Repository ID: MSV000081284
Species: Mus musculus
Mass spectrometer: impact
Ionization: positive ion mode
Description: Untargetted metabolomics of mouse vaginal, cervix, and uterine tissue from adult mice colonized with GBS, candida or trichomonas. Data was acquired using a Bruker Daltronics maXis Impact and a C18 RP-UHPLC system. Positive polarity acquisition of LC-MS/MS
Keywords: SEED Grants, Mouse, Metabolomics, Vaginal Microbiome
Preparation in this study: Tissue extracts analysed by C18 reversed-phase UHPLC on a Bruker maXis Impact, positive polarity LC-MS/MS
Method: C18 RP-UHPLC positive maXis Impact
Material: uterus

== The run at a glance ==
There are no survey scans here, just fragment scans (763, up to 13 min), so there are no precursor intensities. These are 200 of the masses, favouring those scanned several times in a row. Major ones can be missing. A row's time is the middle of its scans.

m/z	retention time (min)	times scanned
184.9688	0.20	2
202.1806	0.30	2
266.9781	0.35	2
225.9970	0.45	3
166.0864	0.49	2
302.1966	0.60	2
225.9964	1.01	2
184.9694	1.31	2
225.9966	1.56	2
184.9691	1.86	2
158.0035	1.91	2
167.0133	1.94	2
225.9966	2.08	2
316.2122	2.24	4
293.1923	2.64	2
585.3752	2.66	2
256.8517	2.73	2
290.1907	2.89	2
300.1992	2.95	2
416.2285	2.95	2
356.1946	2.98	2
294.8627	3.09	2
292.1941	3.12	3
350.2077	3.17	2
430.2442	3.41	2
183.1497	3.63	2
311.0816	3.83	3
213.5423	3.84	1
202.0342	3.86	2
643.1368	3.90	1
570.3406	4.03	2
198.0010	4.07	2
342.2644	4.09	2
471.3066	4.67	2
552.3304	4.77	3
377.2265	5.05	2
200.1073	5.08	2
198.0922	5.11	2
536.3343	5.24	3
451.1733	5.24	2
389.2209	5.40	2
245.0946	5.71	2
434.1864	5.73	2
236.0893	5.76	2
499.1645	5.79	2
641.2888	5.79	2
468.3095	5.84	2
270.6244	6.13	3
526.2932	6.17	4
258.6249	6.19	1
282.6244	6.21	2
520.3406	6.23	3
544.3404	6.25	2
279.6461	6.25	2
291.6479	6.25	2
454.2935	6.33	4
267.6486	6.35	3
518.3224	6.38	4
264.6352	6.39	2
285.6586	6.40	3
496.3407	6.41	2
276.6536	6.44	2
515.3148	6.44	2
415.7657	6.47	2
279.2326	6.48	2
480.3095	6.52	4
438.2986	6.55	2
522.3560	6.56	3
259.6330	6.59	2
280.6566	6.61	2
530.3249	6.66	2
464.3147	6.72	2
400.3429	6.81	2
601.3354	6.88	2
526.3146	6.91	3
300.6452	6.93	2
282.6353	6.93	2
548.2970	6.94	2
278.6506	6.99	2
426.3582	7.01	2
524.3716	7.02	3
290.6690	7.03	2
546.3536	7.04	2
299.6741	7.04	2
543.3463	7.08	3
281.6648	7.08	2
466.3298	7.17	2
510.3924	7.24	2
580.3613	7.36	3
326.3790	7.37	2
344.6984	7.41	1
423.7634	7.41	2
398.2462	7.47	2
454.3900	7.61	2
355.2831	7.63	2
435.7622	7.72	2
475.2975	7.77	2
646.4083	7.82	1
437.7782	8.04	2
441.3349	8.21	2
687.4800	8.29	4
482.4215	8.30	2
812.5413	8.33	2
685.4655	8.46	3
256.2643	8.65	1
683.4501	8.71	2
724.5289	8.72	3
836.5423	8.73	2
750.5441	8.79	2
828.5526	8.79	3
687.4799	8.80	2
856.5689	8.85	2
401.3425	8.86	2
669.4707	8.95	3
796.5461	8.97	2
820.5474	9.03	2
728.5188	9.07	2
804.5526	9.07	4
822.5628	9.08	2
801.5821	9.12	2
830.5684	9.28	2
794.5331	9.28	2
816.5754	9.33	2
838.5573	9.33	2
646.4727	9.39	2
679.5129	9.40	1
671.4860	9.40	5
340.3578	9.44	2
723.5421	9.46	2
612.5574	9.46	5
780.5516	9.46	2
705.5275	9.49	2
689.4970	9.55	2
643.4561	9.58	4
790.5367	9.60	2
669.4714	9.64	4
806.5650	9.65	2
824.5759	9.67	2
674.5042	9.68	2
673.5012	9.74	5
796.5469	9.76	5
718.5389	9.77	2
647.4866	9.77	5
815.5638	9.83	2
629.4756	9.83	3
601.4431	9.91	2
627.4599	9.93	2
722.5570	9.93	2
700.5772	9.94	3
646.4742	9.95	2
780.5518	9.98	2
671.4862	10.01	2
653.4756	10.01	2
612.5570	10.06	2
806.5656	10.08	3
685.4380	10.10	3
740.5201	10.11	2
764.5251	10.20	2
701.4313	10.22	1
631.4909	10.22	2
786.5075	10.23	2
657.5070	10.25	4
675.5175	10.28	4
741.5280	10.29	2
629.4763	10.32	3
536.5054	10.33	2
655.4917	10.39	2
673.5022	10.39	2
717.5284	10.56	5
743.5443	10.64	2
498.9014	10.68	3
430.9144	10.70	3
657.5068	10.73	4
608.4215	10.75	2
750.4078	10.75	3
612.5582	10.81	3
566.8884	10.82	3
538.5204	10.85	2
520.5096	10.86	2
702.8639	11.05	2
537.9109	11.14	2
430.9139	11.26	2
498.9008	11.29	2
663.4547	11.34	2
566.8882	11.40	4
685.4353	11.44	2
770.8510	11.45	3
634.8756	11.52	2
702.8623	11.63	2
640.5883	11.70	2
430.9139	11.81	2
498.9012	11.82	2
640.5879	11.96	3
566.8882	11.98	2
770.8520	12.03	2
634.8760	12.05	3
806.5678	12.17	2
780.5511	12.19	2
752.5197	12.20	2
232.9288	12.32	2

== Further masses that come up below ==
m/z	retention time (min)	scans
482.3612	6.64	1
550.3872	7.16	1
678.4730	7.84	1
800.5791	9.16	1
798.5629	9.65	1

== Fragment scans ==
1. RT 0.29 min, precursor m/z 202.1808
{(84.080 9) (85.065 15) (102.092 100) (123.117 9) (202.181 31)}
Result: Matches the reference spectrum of 4-Hydroxy-1-(2-hydroxyethyl)-2,2,6,6-tetramethylpiperidine. Formula C11H23NO2, ion [M+H]+, structure CC1(C)CC(O)CC(C)(C)N1CCO.
Annotated peaks: 202.181 precursor; 123.117 C9H15+; 102.092 C5H12NO+ (C6H12O lost); 85.065 C5H9O+ (C6H15NO lost); 84.080 C5H10N+ tetrahydropyridinium (piperidine type)

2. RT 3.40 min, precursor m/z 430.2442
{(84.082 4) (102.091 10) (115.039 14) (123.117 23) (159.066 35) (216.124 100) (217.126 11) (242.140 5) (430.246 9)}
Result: Likely COC(=O)CCC(=O)OCCN1C(C)(C)CC(OC(=O)CCC(=O)OC)CC1(C)C (C21H35NO8, [M+H]+). Class: Carboxylic acids and derivatives.
Possible structures for C21H35NO8 [M+H]+ (probability): COC(=O)CCC(=O)OCCN1C(C)(C)CC(OC(=O)CCC(=O)OC)CC1(C)C: 78%; something else: 22%
Annotated peaks: 430.246 precursor; 242.140 C12H20NO4+ (C9H16O4 lost); 216.124 C10H18NO4+; 159.066 C7H11O4+ (*CCOC(=O)CCC(=O)OC); 123.117 C9H15+; 115.039 C5H7O3+ (*C(=O)CCC(=O)OC); 102.091 C5H12NO+

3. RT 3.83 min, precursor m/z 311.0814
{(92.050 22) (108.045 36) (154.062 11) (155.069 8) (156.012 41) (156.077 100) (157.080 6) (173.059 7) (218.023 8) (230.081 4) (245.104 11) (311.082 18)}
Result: Likely Sulfadimethoxine, COc1cc(NS(=O)(=O)c2ccc(N)cc2)nc(OC)n1 (C12H14N4O4S, [M+H]+). Class: Benzene and substituted derivatives.
Possible structures for C12H14N4O4S [M+H]+ (probability): Sulfadimethoxine, COc1cc(NS(=O)(=O)c2ccc(N)cc2)nc(OC)n1: 79%; sulphamoprine, COc1cc(OC)nc(NS(=O)(=O)c2ccc(N)cc2)n1: 9%; Sulfadoxine, COc1ncnc(NS(=O)(=O)c2ccc(N)cc2)c1OC: 5%; something else: 7%
Annotated peaks: 311.082 precursor; 245.104 C12H13N4O2+ (H2O2S lost); 218.023 C6H8N3O4S+ (*S(=O)(=O)Nc1cc(OC)nc(OC)n1); 156.077 C6H10N3O2+ (*Nc1cc(OC)nc(OC)n1); 156.012 C6H6NO2S+ (*S(=O)(=O)c1ccc(N)cc1); 154.062 C6H8N3O2+ (*Nc1cc(OC)nc(OC)n1); 108.045 C6H6NO+; 92.050 C6H6N+ (*c1ccc(N)cc1)

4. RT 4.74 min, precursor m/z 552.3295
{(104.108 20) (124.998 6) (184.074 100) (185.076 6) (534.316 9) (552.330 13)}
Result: Tentatively the lipid LPC 18:2;O2 (C26H50NO9P, [M+H]+).
Annotated peaks: 552.330 precursor; 104.108 C5H14NO+

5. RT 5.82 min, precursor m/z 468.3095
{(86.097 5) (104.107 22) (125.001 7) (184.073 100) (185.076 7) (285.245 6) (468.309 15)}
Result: Fragments are those of a lysophosphatidylcholine. Mass fits LPC 14:0, C22H46NO7P, as [M+H]+. The spectrum gives chain length, not branching or attachment site.
Annotated peaks: 468.309 precursor; 125.001 C2H6O4P+; 104.107 C5H14NO+; 86.097 C5H12N+

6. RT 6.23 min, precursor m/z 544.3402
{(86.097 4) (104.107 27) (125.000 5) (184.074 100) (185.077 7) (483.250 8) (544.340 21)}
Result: Lipid: LPC 20:4 (C28H50NO7P, [M+H]+).
Annotated peaks: 544.340 precursor; 125.000 C2H6O4P+; 104.107 C5H14NO+; 86.097 C5H12N+

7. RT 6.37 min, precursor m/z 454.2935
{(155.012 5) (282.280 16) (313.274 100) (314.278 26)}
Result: Fragments are those of a lysophosphatidylethanolamine. Mass fits LPE 16:0, C21H44NO7P, as [M+H]+.
Annotated peaks: 313.274 C19H37O3+ (C2H8NO4P lost); 282.280 C18H36NO+ (C3H9O6P lost); 155.012 C3H8O5P+

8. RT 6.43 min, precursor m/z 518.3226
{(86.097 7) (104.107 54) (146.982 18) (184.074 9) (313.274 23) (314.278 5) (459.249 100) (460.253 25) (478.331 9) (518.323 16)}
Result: Tentative: LPC 16:0 (C24H50NO7P, [M+Na]+). Class: lysophosphatidylcholine.
Annotated peaks: 459.249 C21H41NaO7P+ (C3H9N lost); 313.274 C19H37O3+; 146.982 C2H5NaO4P+; 104.107 C5H14NO+; 86.097 C5H12N+

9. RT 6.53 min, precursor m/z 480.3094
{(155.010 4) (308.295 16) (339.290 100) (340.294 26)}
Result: LPE 18:1, C23H46NO7P, [M+H]+; lysophosphatidylethanolamine by its class-specific fragments. The chain is known only by its carbons and double bonds.
Annotated peaks: 339.290 C21H39O3+ (C2H8NO4P lost); 308.295 C20H38NO+ (C3H9O6P lost); 155.010 C3H8O5P+

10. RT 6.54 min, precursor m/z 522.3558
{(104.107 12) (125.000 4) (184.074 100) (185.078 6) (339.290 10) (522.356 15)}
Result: Lipid: LPC 18:1 (C26H52NO7P, [M+H]+).
Annotated peaks: 522.356 precursor; 339.290 C21H39O3+ (C5H14NO4P lost); 125.000 C2H6O4P+; 104.107 C5H14NO+

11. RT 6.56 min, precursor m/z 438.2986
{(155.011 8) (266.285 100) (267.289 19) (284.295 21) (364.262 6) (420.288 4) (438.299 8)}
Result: [M+H]+ of LPE O-16:1, C21H44NO6P; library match, given at the level the spectrum supports. Class: ether lysophosphatidylethanolamine.
Annotated peaks: 438.299 precursor; 420.288 C21H43NO5P+ (H2O lost); 364.262 C18H39NO4P+ (C3H6O2 lost); 284.295 C18H38NO+ (C3H7O5P lost); 266.285 C18H36N+ (C3H9O6P lost); 155.011 C3H8O5P+

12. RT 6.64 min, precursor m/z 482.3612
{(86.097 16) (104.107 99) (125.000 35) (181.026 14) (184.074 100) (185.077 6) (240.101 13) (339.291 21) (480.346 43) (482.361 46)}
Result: Tentative: LPC O-16:0 (C24H52NO6P, [M+H]+). Belongs to ether lysophosphatidylcholine.
Annotated peaks: 482.361 precursor; 125.000 C2H6O4P+; 104.107 C5H14NO+; 86.097 C5H12N+

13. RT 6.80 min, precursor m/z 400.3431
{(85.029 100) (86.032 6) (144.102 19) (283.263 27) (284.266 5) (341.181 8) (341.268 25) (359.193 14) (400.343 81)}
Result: Fragments are those of a acylcarnitine. Mass fits CAR 16:0, C23H45NO4, as [M+H]+. The spectrum gives chain length, not branching or attachment site.
Annotated peaks: 400.343 precursor; 341.268 C20H37O4+ (C3H9N lost); 283.263 C18H35O2+ (C5H11NO2 lost); 144.102 C7H14NO2+; 85.029 C4H5O2+

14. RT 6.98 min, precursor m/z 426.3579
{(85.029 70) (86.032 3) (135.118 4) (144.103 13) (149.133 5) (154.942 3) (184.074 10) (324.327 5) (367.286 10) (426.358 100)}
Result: Lipid: CAR 18:1 (C25H47NO4, [M+H]+). Double-bond position and branching are not determined.
Annotated peaks: 426.358 precursor; 367.286 C22H39O4+ (C3H9N lost); 324.327 C21H42NO+ (C4H6O3 lost); 149.133 C11H17+; 144.103 C7H14NO2+; 135.118 C10H15+; 85.029 C4H5O2+

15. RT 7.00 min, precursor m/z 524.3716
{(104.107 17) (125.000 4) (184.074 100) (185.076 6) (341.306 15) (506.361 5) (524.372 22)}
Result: Level 3: LPC 18:0 | C26H54NO7P | [M+H]+.
Annotated peaks: 524.372 precursor; 506.361 C26H53NO6P+ (H2O lost); 341.306 C21H41O3+ (C5H14NO4P lost); 125.000 C2H6O4P+; 104.107 C5H14NO+

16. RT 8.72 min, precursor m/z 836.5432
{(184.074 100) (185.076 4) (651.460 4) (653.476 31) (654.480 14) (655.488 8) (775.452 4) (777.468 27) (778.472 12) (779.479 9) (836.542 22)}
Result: Tentatively CCCc1oc(CCCCCCCCC(=O)OCC(COP(=O)([O-])OCC[N+](C)(C)C)OC(=O)CCCC=CCC=CCC=CCC=CCCCCCO)c(C)c1C or a related isomer (C46H78NO10P, [M+H]+). Class: Glycerophospholipids. A better scan would help confirm this.
Annotated peaks: 836.542 precursor; 655.488 C41H68O4P+ (C5H11NO6 lost); 651.460 C34H68O9P+ (C12H11NO lost)

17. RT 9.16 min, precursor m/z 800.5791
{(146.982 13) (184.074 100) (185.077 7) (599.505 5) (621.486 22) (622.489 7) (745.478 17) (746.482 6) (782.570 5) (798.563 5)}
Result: Tentatively the lipid PC 36:3;O (C44H82NO9P, [M+H]+).
Annotated peaks: 782.570 C44H81NO8P+ (H2O lost); 621.486 C34H70O7P+ (C10H13NO2 lost); 599.505 C39H67O4+

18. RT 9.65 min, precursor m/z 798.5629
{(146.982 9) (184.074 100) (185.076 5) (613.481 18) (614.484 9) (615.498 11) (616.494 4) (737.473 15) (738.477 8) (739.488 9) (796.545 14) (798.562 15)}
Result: Likely the lipid PC 36:4;O (C44H80NO9P, [M+H]+).
Annotated peaks: 798.562 precursor; 616.494 C38H66NO5+ (C6H15O4P lost); 615.498 C39H67O5+ (C5H14NO4P lost); 613.481 C32H70O8P+ (C12H11NO lost)

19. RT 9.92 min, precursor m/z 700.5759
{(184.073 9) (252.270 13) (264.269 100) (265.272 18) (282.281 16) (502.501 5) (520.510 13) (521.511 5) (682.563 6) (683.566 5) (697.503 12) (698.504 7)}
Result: hexosylceramide; HexCer 18:1;O2/16:0; C40H77NO8; [M+H]+.
Annotated peaks: 682.563 C40H76NO7+ (H2O lost); 520.510 C34H66NO2+ (C6H12O6 lost); 502.501 C34H64NO+ (C6H14O7 lost); 264.269 C18H34N+; 252.270 C17H34N+

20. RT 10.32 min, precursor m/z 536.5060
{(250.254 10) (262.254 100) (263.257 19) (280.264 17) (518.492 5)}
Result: Tentatively the lipid Cer 34:2;O2 (C34H65NO3, [M+H]+).
Annotated peaks: 518.492 C34H64NO2+ (H2O lost); 280.264 C18H34NO+; 262.254 C18H32N+; 250.254 C17H32N+

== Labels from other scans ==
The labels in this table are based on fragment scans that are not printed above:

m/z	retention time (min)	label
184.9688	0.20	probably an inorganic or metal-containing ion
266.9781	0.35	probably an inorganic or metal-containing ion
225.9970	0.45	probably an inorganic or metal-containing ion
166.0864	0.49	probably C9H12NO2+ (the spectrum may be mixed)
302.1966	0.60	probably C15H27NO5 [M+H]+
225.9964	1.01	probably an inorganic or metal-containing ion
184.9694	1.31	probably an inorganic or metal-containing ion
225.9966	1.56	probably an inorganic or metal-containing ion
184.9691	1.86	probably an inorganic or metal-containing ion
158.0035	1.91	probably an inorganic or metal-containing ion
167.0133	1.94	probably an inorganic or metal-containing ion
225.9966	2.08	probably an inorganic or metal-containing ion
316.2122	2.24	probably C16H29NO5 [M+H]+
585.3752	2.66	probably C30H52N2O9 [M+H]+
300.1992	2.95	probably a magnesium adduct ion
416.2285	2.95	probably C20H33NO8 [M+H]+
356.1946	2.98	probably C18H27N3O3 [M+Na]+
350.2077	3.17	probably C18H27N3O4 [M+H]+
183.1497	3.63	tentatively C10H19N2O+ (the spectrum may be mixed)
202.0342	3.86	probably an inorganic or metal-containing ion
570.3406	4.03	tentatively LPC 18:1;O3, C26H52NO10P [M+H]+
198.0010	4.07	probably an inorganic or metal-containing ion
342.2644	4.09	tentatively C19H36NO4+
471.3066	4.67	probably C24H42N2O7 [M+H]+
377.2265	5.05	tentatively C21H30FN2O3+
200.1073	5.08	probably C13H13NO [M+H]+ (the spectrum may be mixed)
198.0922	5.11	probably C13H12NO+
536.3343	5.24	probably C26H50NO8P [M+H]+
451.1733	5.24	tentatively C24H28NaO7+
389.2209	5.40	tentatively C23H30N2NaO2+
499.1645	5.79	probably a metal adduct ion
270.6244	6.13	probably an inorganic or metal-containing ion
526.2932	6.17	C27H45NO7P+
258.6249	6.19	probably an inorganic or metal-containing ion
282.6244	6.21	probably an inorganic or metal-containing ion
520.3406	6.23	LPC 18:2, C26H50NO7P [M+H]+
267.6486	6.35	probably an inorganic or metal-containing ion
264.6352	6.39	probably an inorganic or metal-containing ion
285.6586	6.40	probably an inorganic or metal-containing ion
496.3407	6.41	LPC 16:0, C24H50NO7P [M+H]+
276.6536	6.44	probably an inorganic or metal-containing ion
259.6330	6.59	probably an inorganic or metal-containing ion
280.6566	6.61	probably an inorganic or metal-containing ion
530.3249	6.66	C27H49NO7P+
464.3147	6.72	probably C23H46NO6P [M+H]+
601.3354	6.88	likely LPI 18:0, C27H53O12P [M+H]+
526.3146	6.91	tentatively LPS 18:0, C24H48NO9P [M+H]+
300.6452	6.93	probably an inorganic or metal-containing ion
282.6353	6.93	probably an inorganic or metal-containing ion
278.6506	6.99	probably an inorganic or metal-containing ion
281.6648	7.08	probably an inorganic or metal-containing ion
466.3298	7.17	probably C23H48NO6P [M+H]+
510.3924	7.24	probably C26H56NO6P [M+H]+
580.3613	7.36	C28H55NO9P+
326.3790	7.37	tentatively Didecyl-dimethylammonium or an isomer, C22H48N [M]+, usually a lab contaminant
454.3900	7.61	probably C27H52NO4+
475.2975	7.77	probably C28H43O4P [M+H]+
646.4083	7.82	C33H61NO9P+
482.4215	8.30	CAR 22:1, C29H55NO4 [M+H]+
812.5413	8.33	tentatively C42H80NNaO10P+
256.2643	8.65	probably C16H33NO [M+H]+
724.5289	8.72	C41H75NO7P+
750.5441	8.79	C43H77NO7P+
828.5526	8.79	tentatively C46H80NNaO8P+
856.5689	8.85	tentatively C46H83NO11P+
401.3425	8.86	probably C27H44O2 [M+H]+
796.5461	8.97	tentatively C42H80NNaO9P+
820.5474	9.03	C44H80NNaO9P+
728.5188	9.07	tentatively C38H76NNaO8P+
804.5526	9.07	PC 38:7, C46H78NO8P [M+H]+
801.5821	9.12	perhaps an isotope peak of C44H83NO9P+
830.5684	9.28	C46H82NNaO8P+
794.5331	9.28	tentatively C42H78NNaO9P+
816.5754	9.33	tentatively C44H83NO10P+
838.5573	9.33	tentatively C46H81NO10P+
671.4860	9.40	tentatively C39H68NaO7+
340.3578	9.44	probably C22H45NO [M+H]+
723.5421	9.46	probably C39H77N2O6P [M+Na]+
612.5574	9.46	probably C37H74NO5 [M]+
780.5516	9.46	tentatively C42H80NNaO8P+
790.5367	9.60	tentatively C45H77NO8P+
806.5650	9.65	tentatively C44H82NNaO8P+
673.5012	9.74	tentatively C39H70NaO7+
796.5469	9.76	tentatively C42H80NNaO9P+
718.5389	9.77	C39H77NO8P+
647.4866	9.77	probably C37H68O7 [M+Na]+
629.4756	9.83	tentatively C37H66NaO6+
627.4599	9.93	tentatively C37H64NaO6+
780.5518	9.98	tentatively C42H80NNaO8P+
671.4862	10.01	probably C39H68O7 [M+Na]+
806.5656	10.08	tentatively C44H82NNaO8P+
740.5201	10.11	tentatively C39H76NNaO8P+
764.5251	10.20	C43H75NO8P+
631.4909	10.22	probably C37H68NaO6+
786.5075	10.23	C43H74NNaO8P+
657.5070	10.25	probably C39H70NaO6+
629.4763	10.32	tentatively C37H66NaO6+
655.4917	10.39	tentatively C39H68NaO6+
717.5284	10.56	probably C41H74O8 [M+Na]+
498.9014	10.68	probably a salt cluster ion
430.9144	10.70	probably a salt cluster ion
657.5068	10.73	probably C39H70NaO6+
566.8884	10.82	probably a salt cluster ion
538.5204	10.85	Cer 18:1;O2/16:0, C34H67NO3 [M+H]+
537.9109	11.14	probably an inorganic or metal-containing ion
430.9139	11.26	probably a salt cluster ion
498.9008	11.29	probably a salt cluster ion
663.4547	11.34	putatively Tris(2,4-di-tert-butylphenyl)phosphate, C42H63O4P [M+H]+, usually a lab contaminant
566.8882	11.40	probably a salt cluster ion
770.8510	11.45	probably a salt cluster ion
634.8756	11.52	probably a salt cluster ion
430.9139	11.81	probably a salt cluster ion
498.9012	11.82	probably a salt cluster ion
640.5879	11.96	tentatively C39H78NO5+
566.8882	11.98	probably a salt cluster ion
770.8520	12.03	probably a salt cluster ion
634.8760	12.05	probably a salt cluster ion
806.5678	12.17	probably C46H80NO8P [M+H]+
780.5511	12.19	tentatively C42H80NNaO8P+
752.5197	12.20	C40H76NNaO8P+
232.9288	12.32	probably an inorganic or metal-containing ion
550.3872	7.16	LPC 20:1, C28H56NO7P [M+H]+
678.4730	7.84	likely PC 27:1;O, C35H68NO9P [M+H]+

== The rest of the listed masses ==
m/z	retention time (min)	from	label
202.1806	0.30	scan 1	putatively 4-Hydroxy-1-(2-hydroxyethyl)-2,2,6,6-tetramethylpiperidine, C11H23NO2 [M+H]+, usually a lab contaminant
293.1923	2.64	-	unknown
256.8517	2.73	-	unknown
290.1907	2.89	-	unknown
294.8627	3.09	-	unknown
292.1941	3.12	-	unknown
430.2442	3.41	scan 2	likely COC(=O)CCC(=O)OCCN1C(C)(C)CC(OC(=O)CCC(=O)OC)CC1(C)C, C21H35NO8 [M+H]+, usually a lab contaminant
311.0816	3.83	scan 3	likely Sulfadimethoxine, C12H14N4O4S [M+H]+, often an added standard
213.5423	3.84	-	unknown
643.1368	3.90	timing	probably [2M+Na]+ of the molecule that gives 311.0816 (likely Sulfadimethoxine), often an added standard
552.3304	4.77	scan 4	tentatively LPC 18:2;O2, C26H50NO9P [M+H]+
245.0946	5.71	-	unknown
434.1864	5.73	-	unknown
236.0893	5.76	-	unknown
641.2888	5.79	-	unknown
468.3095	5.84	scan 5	LPC 14:0, C22H46NO7P [M+H]+
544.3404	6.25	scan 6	LPC 20:4, C28H50NO7P [M+H]+
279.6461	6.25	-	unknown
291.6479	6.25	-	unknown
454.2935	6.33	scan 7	LPE 16:0, C21H44NO7P [M+H]+
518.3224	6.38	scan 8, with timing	probably [M+Na]+ of the molecule that gives 496.3407 (LPC 16:0)
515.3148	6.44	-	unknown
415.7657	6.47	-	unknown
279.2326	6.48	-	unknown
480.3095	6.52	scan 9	LPE 18:1, C23H46NO7P [M+H]+
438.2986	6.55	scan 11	putatively LPE O-16:1, C21H44NO6P [M+H]+
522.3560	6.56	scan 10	LPC 18:1, C26H52NO7P [M+H]+
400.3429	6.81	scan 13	CAR 16:0, C23H45NO4 [M+H]+
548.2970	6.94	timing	probably [M+Na]+ of the molecule that gives 526.3146 (tentatively LPS 18:0)
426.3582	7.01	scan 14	CAR 18:1, C25H47NO4 [M+H]+
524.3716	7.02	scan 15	LPC 18:0, C26H54NO7P [M+H]+
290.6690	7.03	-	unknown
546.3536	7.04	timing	probably [M+Na]+ of the molecule that gives 524.3716 (LPC 18:0)
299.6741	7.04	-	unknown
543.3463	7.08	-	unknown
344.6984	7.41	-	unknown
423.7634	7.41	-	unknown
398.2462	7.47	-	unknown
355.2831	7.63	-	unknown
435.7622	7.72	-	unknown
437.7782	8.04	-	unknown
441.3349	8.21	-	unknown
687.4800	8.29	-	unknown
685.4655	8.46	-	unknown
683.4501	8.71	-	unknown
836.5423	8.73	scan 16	tentatively CCCc1oc(CCCCCCCCC(=O)OCC(COP(=O)([O-])OCC[N+](C)(C)C)OC(=O)CCCC=CCC=CCC=CCC=CCCCCCO)c(C)c1C or an isomer, C46H78NO10P [M+H]+
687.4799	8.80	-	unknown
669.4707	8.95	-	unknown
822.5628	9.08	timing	probably [M+Na]+ of the molecule that gives 800.5791 (tentatively PC 36:3;O)
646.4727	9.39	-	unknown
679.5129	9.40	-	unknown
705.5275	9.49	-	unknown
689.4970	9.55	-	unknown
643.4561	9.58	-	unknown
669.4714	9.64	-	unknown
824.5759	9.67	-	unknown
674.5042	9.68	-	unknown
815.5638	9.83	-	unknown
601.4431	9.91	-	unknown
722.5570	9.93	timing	probably [M+Na]+ of the molecule that gives 700.5772 (HexCer 18:1;O2/16:0)
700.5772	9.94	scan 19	HexCer 18:1;O2/16:0, C40H77NO8 [M+H]+
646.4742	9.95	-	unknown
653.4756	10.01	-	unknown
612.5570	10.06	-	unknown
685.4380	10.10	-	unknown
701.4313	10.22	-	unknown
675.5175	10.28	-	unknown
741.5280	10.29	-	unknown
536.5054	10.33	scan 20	tentatively Cer 34:2;O2, C34H65NO3 [M+H]+
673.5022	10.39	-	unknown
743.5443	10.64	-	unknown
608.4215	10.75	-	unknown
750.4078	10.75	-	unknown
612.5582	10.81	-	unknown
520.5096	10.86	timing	probably [M+H-H2O]+ of the molecule that gives 538.5204 (Cer 18:1;O2/16:0)
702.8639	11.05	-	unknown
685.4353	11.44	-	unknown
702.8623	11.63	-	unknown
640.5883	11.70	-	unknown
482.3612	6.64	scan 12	tentatively LPC O-16:0 or an isomer, C24H52NO6P [M+H]+
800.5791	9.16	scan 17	tentatively PC 36:3;O, C44H82NO9P [M+H]+
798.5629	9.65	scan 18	likely PC 36:4;O, C44H80NO9P [M+H]+

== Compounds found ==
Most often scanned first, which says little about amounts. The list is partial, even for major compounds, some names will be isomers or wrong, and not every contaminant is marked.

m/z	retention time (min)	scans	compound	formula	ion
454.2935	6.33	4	LPE 16:0	C21H44NO7P	[M+H]+
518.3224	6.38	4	LPC 16:0	C24H50NO7P	probably [M+Na]+
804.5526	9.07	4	PC 38:7	C46H78NO8P	[M+H]+
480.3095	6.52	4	LPE 18:1	C23H46NO7P	[M+H]+
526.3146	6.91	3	tentatively LPS 18:0	C24H48NO9P	[M+H]+
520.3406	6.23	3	LPC 18:2	C26H50NO7P	[M+H]+
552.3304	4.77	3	tentatively LPC 18:2;O2	C26H50NO9P	[M+H]+
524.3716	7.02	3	LPC 18:0	C26H54NO7P	[M+H]+
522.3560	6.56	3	LPC 18:1	C26H52NO7P	[M+H]+
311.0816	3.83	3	likely Sulfadimethoxine, often an added standard	C12H14N4O4S	[M+H]+
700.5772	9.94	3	HexCer 18:1;O2/16:0	C40H77NO8	[M+H]+
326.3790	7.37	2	tentatively Didecyl-dimethylammonium or an isomer, usually a lab contaminant	C22H48N	[M]+
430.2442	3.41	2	likely COC(=O)CCC(=O)OCCN1C(C)(C)CC(OC(=O)CCC(=O)OC)CC1(C)C, usually a lab contaminant	C21H35NO8	[M+H]+
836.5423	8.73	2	tentatively CCCc1oc(CCCCCCCCC(=O)OCC(COP(=O)([O-])OCC[N+](C)(C)C)OC(=O)CCCC=CCC=CCC=CCC=CCCCCCO)c(C)c1C or an isomer	C46H78NO10P	[M+H]+
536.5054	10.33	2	tentatively Cer 34:2;O2	C34H65NO3	[M+H]+
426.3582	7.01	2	CAR 18:1	C25H47NO4	[M+H]+
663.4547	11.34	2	putatively Tris(2,4-di-tert-butylphenyl)phosphate, usually a lab contaminant	C42H63O4P	[M+H]+
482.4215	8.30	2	CAR 22:1	C29H55NO4	[M+H]+
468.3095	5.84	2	LPC 14:0	C22H46NO7P	[M+H]+
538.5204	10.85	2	Cer 18:1;O2/16:0	C34H67NO3	[M+H]+
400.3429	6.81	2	CAR 16:0	C23H45NO4	[M+H]+
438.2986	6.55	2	putatively LPE O-16:1	C21H44NO6P	[M+H]+
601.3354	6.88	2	likely LPI 18:0	C27H53O12P	[M+H]+
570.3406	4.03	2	tentatively LPC 18:1;O3	C26H52NO10P	[M+H]+
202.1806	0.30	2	putatively 4-Hydroxy-1-(2-hydroxyethyl)-2,2,6,6-tetramethylpiperidine, usually a lab contaminant	C11H23NO2	[M+H]+
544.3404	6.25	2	LPC 20:4	C28H50NO7P	[M+H]+
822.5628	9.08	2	tentatively PC 36:3;O	C44H82NO9P	probably [M+Na]+
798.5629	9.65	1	likely PC 36:4;O	C44H80NO9P	[M+H]+
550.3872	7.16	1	LPC 20:1	C28H56NO7P	[M+H]+
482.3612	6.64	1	tentatively LPC O-16:0 or an isomer	C24H52NO6P	[M+H]+
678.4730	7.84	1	likely PC 27:1;O	C35H68NO9P	[M+H]+